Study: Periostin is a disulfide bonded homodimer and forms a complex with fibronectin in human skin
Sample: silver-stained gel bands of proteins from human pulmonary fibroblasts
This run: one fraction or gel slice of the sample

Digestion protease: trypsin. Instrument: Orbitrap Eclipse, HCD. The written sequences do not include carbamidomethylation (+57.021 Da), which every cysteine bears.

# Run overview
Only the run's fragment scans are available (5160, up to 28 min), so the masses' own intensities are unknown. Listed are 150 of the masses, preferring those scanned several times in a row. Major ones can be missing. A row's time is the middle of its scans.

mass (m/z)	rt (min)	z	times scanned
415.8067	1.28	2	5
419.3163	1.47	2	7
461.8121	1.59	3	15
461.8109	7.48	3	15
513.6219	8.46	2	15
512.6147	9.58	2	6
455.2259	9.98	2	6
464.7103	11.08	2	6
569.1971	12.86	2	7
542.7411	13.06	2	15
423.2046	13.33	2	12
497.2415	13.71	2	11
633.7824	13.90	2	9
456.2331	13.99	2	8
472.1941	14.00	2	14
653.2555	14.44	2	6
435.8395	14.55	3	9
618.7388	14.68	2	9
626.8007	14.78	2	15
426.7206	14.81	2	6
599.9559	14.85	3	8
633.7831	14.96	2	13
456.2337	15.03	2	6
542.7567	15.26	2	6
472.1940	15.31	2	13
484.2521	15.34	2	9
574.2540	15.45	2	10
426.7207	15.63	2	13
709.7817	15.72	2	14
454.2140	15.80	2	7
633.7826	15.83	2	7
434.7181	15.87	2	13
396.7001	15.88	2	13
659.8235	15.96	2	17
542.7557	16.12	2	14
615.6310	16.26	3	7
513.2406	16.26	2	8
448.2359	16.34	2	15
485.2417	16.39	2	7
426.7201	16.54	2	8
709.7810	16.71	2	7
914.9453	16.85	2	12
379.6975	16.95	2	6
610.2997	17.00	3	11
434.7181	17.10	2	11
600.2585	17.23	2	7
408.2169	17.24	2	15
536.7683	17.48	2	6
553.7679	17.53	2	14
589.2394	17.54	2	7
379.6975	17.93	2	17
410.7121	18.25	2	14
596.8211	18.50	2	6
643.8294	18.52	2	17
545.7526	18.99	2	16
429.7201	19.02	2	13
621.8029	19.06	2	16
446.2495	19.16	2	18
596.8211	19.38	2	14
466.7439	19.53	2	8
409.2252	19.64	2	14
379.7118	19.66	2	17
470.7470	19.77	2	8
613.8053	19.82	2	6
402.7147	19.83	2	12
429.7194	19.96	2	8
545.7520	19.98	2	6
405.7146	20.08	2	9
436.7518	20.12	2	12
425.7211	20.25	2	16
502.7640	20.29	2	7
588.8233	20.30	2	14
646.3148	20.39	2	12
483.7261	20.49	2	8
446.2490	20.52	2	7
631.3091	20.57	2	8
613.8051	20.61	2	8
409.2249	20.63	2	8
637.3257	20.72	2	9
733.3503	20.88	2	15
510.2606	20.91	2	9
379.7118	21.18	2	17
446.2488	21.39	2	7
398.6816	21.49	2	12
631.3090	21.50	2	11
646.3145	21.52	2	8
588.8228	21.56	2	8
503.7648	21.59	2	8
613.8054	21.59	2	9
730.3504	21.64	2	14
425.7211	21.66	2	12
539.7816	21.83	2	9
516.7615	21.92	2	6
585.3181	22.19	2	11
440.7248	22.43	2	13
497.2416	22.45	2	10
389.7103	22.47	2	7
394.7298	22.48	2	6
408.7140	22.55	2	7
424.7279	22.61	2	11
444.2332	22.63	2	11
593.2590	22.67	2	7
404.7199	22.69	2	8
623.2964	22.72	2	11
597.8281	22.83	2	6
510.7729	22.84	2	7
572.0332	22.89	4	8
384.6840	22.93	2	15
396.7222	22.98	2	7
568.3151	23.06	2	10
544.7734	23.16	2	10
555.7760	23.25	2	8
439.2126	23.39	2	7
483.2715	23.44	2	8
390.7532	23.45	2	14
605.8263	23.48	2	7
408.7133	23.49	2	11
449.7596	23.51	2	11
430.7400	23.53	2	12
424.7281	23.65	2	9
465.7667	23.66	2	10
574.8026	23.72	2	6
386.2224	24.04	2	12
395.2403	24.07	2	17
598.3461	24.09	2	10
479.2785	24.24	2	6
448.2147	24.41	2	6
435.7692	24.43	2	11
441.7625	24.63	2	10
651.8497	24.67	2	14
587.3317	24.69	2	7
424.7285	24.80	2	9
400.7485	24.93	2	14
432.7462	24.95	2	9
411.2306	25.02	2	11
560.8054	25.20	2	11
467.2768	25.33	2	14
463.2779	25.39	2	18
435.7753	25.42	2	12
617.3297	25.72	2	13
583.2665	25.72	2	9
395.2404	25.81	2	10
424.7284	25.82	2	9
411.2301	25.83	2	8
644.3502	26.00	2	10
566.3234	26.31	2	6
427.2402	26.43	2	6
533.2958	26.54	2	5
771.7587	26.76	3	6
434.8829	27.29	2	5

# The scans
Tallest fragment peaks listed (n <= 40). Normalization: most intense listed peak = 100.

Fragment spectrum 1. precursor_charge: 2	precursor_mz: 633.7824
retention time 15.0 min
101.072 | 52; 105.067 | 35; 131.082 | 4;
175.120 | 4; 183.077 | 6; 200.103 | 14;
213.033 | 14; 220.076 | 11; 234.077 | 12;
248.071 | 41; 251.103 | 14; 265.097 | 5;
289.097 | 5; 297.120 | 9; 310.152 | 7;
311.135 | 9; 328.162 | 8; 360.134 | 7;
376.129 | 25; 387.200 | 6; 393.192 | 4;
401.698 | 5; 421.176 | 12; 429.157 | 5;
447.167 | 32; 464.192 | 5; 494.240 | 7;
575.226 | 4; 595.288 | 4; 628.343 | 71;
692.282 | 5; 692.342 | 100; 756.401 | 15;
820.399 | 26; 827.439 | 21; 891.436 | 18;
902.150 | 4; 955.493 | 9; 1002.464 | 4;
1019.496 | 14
Leading candidate: SCQAQPTTM(+15.99)AR [high, 99%]
What each peak is:
101.072	imm. Q
175.120	y1
200.103	internal QA
220.076	a2
248.071	b2
289.097	internal CQ
328.162	internal QAQ
360.134	internal CQA
376.129	b3
393.192	y3
401.698	y7-18(2+)
421.176	internal TTM(+15.99)A
429.157	b4-18
447.167	b4
494.240	y4
575.226	b5
595.288	y5
628.343	y6-64
692.342	y6
756.401	y7-64
820.399	y7
827.439	y8-64
891.436	y8
955.493	y9-64
1002.464	y9-17
1019.496	y9

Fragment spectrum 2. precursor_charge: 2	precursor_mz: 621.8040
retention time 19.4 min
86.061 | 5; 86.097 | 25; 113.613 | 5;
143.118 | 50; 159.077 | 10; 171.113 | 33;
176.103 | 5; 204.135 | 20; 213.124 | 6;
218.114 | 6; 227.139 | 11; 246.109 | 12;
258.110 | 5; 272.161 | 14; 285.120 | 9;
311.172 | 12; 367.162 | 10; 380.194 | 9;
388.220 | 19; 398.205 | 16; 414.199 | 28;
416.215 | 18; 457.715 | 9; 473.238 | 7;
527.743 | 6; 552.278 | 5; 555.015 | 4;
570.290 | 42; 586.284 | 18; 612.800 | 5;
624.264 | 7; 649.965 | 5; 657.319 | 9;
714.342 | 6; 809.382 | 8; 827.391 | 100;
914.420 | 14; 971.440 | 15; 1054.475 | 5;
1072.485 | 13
Leading candidate: GLTGSP(+15.99)GSPGPDGK [medium, 75%]
What each peak is:
86.097	imm. L/I
143.118	a2
159.077	internal TG
171.113	b2
204.135	y2
246.109	internal TGS
258.110	internal GSP(+15.99)
272.161	b3
311.172	b4-18
367.162	internal PGPD
388.220	a5
398.205	b5-18
414.199	y9(2+)
416.215	b5
457.715	y10(2+)
473.238	y5
527.743	y12-18(2+)
552.278	y6-18
570.290	y6
586.284	b7
612.800	precursor-18(2+)
657.319	y7
714.342	y8
809.382	b10-18
827.391	b10
914.420	y10
971.440	y11
1054.475	y12-18
1072.485	y12

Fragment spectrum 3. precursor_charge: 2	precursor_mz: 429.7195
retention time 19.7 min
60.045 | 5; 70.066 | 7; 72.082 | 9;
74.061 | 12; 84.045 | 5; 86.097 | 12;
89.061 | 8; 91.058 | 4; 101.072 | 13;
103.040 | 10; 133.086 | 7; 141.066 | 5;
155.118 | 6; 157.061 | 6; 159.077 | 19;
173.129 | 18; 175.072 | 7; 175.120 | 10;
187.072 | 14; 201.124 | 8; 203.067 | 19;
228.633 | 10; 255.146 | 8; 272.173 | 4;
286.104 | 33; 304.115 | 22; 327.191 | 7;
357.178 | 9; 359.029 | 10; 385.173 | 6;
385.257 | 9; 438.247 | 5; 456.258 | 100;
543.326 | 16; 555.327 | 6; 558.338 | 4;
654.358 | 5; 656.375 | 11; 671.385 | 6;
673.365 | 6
Leading candidate: SDTVPSPR [high, 99%]
What each peak is:
60.045	a1
70.066	imm. P
72.082	imm. V
74.061	imm. T
173.129	internal TV-28
175.072	a2
175.120	y1
201.124	internal TV
203.067	b2
228.633	y4(2+)
255.146	y2-17
272.173	y2
286.104	b3-18
304.115	b3
385.173	b4-18
438.247	y4-18
456.258	y4
555.327	y5
656.375	y6

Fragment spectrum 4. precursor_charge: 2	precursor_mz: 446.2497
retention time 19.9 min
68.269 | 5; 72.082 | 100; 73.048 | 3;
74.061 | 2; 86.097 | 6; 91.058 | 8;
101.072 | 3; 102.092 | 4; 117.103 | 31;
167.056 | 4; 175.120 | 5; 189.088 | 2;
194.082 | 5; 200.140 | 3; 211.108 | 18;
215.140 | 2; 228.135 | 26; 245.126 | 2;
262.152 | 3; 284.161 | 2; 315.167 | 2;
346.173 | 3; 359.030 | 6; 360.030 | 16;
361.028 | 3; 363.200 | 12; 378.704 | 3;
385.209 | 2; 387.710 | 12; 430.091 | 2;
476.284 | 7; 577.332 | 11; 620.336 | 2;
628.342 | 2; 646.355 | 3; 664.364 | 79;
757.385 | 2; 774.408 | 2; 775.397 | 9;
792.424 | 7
Leading candidate: VQSTITSR [high, 99%]
What each peak is:
72.082	imm. V
74.061	imm. T
86.097	imm. L/I
101.072	imm. Q
175.120	y1
189.088	internal ST
200.140	a2
211.108	b2-17
215.140	internal TI
228.135	b2
245.126	y2-17
262.152	y2
315.167	b3
346.173	y3-17
363.200	y3
387.710	y7-18(2+)
476.284	y4
577.332	y5
646.355	y6-18
664.364	y6
774.408	y7-18
775.397	y7-17
792.424	y7

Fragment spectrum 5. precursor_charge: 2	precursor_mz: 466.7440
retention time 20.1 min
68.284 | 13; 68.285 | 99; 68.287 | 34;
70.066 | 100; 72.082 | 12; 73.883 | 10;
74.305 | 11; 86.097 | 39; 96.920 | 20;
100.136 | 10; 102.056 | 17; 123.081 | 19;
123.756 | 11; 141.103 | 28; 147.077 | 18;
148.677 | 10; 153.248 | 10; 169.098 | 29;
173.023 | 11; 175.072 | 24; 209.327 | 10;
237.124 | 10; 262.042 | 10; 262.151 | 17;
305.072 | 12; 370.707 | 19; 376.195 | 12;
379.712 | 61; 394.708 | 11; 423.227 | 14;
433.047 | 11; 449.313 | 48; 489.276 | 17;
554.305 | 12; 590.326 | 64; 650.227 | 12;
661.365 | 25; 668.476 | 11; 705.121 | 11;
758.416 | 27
Leading candidate: SSPATADKR [high, 98%]
What each peak is:
70.066	imm. P
147.077	a2
175.072	b2
370.707	y7-18(2+)
379.712	y7(2+)
423.227	y8(2+)
489.276	y4
590.326	y5
661.365	y6
758.416	y7

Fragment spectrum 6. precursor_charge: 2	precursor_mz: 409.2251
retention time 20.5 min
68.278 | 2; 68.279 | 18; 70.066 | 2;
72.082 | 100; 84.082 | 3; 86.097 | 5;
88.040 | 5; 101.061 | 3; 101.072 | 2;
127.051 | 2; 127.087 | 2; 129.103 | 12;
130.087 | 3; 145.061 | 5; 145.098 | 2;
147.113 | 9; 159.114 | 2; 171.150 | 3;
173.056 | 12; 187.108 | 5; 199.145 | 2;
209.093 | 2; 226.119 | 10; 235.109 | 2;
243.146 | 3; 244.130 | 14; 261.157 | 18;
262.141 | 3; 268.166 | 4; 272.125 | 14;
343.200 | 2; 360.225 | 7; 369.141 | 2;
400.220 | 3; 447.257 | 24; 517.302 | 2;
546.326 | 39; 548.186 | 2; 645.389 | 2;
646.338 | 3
Leading candidate: DGVVSVNK [high, 99%]
What each peak is:
72.082	imm. V
84.082	imm. K-17
88.040	a1
129.103	y1-18
130.087	y1-17
145.061	a2
147.113	y1
159.114	internal VS-28
171.150	internal VV-28
173.056	b2
187.108	internal VS
199.145	internal VV
243.146	y2-18
244.130	a3
261.157	y2
272.125	b3
343.200	y3-17
360.225	y3
400.220	precursor-18(2+)
447.257	y4
546.326	y5
645.389	y6

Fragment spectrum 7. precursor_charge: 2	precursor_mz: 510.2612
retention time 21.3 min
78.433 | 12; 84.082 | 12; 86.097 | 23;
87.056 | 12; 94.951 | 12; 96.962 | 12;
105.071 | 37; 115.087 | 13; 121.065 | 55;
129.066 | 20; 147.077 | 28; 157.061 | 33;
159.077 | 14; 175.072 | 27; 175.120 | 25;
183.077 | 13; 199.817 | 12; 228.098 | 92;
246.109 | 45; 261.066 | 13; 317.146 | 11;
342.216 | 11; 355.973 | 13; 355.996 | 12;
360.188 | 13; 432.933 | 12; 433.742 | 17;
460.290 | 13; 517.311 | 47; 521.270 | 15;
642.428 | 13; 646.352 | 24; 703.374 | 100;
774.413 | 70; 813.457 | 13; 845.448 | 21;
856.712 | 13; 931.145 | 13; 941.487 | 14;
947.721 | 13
Leading candidate: SSAAGEGTLAR [high, 99%]
What each peak is:
86.097	imm. L/I
129.066	internal AG
147.077	a2
157.061	b2-18
159.077	internal SA
175.072	b2
175.120	y1
228.098	b3-18
246.109	b3
317.146	b4
342.216	y3-17
460.290	y4
517.311	y5
646.352	y6
703.374	y7
774.413	y8
845.448	y9

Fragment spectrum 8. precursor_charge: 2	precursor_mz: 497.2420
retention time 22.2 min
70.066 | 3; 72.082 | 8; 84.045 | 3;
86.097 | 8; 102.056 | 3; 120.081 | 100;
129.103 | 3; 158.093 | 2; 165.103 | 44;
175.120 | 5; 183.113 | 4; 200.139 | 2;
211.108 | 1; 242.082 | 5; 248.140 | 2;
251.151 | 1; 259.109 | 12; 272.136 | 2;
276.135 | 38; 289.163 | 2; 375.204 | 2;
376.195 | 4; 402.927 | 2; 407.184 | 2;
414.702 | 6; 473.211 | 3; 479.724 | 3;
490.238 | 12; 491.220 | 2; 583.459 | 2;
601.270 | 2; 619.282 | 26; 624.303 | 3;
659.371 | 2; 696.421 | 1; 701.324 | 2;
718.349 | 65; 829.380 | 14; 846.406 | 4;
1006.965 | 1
Leading candidate: FQVENSNR [high, 99%]
What each peak is:
72.082	imm. V
84.045	imm. E-18
102.056	imm. E
120.081	imm. F
158.093	y1-17
175.120	y1
248.140	a2
259.109	b2-17
272.136	y2-17
276.135	b2
289.163	y2
375.204	b3
376.195	y3
414.702	y7-18(2+)
473.211	y4-17
490.238	y4
601.270	b5-17
619.282	y5
701.324	y6-17
718.349	y6
829.380	y7-17
846.406	y7

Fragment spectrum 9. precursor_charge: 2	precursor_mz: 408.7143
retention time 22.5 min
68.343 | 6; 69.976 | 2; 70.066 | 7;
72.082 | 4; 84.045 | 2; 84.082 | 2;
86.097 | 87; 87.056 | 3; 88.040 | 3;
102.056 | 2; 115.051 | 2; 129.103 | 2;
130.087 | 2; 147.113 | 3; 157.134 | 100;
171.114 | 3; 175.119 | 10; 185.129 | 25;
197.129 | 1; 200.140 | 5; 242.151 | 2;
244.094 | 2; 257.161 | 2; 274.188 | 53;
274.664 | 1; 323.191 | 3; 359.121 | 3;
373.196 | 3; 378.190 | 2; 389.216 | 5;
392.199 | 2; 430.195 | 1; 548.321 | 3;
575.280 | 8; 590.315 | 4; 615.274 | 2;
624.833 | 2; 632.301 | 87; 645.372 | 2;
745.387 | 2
Leading candidate: ALGGEDVR [high, 99%]
What each peak is:
72.082	imm. V
84.045	imm. E-18
86.097	imm. L/I
87.056	internal GG-28
88.040	imm. D
102.056	imm. E
115.051	internal GG
157.134	a2
171.114	internal LG
175.119	y1
185.129	b2
242.151	b3
244.094	internal GGE
257.161	y2-17
274.188	y2
359.121	internal GGED
373.196	y7(2+)
389.216	y3
575.280	y5
615.274	y6-17
632.301	y6
745.387	y7

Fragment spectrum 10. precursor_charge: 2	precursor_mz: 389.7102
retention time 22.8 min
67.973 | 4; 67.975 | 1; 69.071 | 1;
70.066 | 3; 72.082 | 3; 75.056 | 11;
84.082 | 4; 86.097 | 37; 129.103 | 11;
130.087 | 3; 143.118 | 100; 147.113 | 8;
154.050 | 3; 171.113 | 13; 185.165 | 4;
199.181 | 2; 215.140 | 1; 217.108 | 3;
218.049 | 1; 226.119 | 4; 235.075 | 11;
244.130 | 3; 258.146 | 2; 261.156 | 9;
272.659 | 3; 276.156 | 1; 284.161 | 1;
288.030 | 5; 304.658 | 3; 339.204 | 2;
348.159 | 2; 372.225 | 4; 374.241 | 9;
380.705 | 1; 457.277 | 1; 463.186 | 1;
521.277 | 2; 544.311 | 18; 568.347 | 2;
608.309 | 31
Leading candidate: GISM(+15.99)LNK [high, 99%]
What each peak is:
84.082	imm. K-17
86.097	imm. L/I
129.103	y1-18
130.087	y1-17
143.118	a2
147.113	y1
171.113	b2
235.075	internal SM(+15.99)
244.130	y2-17
258.146	b3
261.156	y2
272.659	y5-64(2+)
304.658	y5(2+)
348.159	internal ISM(+15.99)
374.241	y3
380.705	precursor-18(2+)
457.277	y4-64
521.277	y4
544.311	y5-64
608.309	y5

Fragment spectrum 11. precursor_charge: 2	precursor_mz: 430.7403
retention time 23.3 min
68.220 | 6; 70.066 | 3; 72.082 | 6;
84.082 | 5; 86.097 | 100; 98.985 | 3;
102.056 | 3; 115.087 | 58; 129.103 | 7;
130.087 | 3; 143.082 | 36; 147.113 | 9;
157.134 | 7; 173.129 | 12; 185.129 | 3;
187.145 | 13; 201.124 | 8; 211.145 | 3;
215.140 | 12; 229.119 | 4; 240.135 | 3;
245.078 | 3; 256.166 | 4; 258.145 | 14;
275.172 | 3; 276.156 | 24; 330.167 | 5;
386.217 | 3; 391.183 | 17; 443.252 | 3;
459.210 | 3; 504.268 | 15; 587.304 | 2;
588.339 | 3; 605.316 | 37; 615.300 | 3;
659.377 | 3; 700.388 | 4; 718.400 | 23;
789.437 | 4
Leading candidate: AALTIDEK [high, 99%]
What each peak is:
84.082	imm. K-17
86.097	imm. L/I
102.056	imm. E
115.087	a2
129.103	y1-18
130.087	y1-17
143.082	b2
147.113	y1
157.134	internal AL-28
185.129	internal AL
187.145	internal LT-28
201.124	internal ID-28
215.140	internal LT
229.119	internal ID
245.078	internal DE
256.166	b3
258.145	y2-18
276.156	y2
330.167	internal TID
386.217	y7-18(2+)
391.183	y3
443.252	internal LTID
459.210	internal TIDE
504.268	y4
587.304	y5-18
605.316	y5
700.388	y6-18
718.400	y6
789.437	y7

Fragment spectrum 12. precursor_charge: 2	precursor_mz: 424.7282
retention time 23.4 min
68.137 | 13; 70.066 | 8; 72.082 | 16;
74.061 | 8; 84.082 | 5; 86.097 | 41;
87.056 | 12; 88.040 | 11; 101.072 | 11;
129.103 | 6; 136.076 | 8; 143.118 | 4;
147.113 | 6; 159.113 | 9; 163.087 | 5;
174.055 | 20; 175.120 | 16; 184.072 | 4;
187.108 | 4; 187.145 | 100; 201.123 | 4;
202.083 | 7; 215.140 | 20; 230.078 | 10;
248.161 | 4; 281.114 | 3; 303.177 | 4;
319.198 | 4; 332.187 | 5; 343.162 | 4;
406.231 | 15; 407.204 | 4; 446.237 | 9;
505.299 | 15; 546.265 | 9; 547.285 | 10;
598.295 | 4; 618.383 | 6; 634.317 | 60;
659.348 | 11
Leading candidate: TLSTGVDR [high, 98%]
What each peak is:
72.082	imm. V
74.061	a1
86.097	imm. L/I
88.040	imm. D
175.120	y1
187.145	a2
201.123	internal LS
215.140	b2
446.237	y4
547.285	y5
634.317	y6

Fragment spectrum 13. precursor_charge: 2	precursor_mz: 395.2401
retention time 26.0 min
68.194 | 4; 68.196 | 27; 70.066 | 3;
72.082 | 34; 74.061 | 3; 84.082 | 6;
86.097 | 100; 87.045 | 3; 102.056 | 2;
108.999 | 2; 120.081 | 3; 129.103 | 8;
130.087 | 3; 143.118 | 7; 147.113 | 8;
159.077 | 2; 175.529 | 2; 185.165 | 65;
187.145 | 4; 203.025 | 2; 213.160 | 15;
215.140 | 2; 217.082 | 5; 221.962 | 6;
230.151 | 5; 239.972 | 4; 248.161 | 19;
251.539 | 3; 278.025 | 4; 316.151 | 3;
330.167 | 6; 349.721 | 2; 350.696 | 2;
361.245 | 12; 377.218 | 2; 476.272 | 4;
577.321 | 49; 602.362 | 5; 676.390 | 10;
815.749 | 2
Leading candidate: LVTDLTK [high, 99%]
What each peak is:
72.082	imm. V
74.061	imm. T
84.082	imm. K-17
86.097	imm. L/I
129.103	y1-18
130.087	y1-17
147.113	y1
185.165	a2
187.145	internal LT-28
213.160	b2
215.140	internal LT
217.082	internal TD
230.151	y2-18
248.161	y2
316.151	internal VTD
330.167	internal TDL
361.245	y3
476.272	y4
577.321	y5
676.390	y6

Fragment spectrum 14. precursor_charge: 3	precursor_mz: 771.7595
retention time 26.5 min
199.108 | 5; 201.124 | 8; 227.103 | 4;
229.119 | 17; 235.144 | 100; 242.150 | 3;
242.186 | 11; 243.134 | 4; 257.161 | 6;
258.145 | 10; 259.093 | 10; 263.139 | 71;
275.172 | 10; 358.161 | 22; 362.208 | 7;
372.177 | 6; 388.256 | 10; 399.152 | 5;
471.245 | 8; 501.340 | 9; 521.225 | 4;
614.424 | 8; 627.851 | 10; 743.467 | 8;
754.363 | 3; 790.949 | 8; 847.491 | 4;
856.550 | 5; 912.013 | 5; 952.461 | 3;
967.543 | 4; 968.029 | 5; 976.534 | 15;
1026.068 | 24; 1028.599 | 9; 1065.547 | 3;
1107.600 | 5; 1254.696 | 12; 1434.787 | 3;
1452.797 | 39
Leading candidate: VYVEELKPTPEGDLEILLQK [high, 99%]
What each peak is:
199.108	internal PT
201.124	internal VE-28
227.103	internal PE
229.119	internal VE
235.144	a2
242.150	internal LQ
242.186	internal LK
243.134	internal EL
257.161	y2-18
258.145	y2-17
259.093	internal EE
263.139	b2
275.172	y2
358.161	internal VEE
362.208	b3
372.177	internal EEL
388.256	y3
399.152	internal PEGD
471.245	internal VEEL
501.340	y4
521.225	internal YVEE
614.424	y5
627.851	y11(2+)
743.467	y6
790.949	y14(2+)
847.491	y15(2+)
856.550	y7
912.013	y16(2+)
968.029	y17-17(2+)
976.534	y17(2+)
1026.068	y18(2+)
1028.599	y9
1107.600	y19(2+)
1254.696	y11
1434.787	y13-18
1452.797	y13

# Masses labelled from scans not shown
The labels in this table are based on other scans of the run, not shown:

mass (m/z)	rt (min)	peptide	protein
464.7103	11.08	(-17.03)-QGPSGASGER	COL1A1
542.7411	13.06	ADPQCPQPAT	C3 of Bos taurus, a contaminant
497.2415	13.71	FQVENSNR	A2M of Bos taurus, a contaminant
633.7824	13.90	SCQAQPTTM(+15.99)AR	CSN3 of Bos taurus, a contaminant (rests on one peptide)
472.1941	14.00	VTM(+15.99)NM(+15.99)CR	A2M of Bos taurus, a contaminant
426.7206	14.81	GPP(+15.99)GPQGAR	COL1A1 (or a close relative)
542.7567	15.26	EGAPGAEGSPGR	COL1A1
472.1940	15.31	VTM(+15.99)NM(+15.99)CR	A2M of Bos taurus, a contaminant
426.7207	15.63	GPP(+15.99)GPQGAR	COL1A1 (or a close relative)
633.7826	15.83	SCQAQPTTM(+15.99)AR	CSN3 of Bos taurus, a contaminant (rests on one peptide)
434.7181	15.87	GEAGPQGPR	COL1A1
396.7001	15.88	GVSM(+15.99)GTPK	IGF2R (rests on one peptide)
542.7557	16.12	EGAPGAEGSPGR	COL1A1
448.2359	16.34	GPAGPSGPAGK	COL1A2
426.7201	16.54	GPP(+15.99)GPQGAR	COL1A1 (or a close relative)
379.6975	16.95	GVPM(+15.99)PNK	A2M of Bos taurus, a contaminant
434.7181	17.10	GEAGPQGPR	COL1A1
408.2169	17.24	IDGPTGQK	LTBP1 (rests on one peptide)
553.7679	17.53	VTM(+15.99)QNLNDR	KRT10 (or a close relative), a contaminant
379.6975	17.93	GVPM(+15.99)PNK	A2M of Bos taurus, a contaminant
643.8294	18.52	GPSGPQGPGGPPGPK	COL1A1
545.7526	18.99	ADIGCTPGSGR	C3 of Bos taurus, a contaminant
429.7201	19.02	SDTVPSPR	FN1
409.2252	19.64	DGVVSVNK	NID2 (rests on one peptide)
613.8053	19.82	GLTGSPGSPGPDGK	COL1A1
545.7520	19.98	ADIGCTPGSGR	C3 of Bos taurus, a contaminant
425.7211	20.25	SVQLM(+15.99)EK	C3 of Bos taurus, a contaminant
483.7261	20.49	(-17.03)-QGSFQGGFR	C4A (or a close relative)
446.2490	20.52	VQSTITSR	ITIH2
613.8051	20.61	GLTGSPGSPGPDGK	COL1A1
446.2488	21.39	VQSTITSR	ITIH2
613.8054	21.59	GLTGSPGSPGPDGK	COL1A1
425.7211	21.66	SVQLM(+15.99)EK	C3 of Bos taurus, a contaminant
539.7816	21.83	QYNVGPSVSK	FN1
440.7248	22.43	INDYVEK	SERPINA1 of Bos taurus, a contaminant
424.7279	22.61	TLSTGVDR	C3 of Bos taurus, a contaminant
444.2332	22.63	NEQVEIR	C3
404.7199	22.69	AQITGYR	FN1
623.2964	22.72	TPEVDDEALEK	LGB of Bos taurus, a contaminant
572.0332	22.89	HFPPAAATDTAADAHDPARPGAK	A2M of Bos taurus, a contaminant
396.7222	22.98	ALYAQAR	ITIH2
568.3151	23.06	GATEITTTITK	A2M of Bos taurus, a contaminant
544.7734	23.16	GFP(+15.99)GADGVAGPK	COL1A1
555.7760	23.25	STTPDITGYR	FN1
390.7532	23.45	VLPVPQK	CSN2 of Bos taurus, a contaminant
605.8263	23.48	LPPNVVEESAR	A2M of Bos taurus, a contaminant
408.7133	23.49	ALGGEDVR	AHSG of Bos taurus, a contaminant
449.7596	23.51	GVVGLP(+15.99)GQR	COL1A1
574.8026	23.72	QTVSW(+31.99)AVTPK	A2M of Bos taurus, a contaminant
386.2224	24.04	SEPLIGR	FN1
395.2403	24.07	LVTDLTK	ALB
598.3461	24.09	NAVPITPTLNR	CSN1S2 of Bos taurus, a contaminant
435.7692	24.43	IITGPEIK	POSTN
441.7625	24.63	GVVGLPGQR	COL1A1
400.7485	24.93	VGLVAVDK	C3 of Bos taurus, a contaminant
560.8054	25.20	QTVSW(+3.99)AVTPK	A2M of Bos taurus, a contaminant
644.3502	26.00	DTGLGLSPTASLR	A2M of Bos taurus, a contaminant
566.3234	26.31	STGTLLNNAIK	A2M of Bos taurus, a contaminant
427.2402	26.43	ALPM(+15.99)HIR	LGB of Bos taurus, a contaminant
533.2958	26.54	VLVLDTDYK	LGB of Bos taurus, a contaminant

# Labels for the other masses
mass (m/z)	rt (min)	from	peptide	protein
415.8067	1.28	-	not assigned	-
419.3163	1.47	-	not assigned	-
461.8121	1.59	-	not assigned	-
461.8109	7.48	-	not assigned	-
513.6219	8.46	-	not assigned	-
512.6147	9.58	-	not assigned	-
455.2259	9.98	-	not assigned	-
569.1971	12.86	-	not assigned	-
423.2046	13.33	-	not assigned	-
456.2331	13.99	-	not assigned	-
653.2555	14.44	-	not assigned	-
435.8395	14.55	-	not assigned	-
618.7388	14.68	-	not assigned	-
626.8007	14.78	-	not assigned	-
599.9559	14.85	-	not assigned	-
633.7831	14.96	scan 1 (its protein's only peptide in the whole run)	SCQAQPTTM(+15.99)AR	CSN3 of Bos taurus, a contaminant (rests on one peptide)
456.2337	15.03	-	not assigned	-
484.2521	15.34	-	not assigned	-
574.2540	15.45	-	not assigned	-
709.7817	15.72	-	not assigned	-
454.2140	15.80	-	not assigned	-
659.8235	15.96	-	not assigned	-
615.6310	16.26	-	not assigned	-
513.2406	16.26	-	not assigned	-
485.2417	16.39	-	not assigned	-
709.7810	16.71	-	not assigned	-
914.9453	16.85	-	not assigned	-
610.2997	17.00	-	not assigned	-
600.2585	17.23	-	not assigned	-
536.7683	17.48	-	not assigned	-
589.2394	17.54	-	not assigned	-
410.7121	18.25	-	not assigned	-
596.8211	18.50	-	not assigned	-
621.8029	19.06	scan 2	GLTGSP(+15.99)GSPGPDGK (uncertain)	COL1A1, if the peptide is right
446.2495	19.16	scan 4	VQSTITSR	ITIH2
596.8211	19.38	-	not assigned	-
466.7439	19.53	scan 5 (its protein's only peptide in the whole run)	SSPATADKR	SHROOM3 (rests on one peptide)
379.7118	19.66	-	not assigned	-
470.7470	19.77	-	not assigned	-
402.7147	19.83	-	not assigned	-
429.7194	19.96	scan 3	SDTVPSPR	FN1
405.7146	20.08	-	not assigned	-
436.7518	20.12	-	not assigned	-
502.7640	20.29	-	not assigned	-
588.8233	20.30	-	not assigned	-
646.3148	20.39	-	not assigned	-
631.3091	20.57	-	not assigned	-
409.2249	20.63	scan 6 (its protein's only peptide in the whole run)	DGVVSVNK	NID2 (rests on one peptide)
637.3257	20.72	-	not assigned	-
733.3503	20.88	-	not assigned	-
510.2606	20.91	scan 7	SSAAGEGTLAR	LTBP2
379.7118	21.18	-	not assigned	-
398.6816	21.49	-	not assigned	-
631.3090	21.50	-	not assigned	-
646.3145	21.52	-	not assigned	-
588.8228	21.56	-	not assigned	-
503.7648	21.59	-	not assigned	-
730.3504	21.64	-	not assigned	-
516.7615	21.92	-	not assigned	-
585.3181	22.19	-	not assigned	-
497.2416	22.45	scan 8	FQVENSNR	A2M of Bos taurus, a contaminant
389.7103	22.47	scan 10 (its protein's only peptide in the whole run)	GISM(+15.99)LNK	ITIH3 (rests on one peptide)
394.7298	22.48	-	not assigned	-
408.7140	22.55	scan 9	ALGGEDVR	AHSG of Bos taurus, a contaminant
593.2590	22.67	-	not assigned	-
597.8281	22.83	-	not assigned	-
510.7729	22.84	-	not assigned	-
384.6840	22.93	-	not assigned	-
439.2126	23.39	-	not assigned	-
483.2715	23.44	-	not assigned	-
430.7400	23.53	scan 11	AALTIDEK	SERPINA1 of Bos taurus, a contaminant
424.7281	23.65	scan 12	TLSTGVDR	C3 of Bos taurus, a contaminant
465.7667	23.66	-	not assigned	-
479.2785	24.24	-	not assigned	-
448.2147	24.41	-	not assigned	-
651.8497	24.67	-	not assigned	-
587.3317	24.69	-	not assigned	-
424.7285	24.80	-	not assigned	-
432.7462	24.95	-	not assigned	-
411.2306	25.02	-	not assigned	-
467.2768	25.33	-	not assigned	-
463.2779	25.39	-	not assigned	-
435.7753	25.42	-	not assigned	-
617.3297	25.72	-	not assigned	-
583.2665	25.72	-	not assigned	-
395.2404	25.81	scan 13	LVTDLTK	ALB
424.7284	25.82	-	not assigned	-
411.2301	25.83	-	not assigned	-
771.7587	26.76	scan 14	VYVEELKPTPEGDLEILLQK	LGB of Bos taurus, a contaminant
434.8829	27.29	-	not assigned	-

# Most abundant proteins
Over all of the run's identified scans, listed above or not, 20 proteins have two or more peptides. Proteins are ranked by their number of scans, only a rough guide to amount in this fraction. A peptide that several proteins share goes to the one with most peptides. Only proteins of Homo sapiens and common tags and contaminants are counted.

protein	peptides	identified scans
Complement C3 (C3, Q2UVX4, Bos taurus), a common contaminant	19	327
Collagen alpha-1(I) chain (COL1A1, P02452)	16	261
Alpha-2-macroglobulin (A2M, Q7SIH1, Bos taurus), a common contaminant	20	132
Beta-lactoglobulin (LGB, P02754, Bos taurus), a common contaminant	12	117
Trypsin (P00761, Sus scrofa), a common contaminant	2	97
Inter-alpha-trypsin inhibitor heavy chain H2 (ITIH2, P19823)	6	67
Fibronectin (FN1, P02751)	9	65
Albumin (ALB, P02768)	3	35
Alpha-1-antiproteinase (SERPINA1, P34955, Bos taurus), a common contaminant	5	31
Beta-casein (CSN2, P02666, Bos taurus), a common contaminant	2	30
Albumin (ALB, P02769, Bos taurus), a common contaminant	7	25
Collagen alpha-2(I) chain (COL1A2, P08123)	5	21
Alpha-2-HS-glycoprotein (AHSG, P12763, Bos taurus), a common contaminant	3	17
Periostin (POSTN, Q15063)	3	16
Complement C4-A (C4A, P0C0L4) (or a close relative)	4	14
Alpha-S2-casein (CSN1S2, P02663, Bos taurus), a common contaminant	3	13
Latent-transforming growth factor beta-binding protein 2 (LTBP2, Q14767)	2	12
Complement C3 (C3, P01024)	2	12
Keratin, type I cytoskeletal 10 (KRT10, P13645) (or a close relative), a common contaminant	2	12
Complement C5 (C5, P01031)	2	2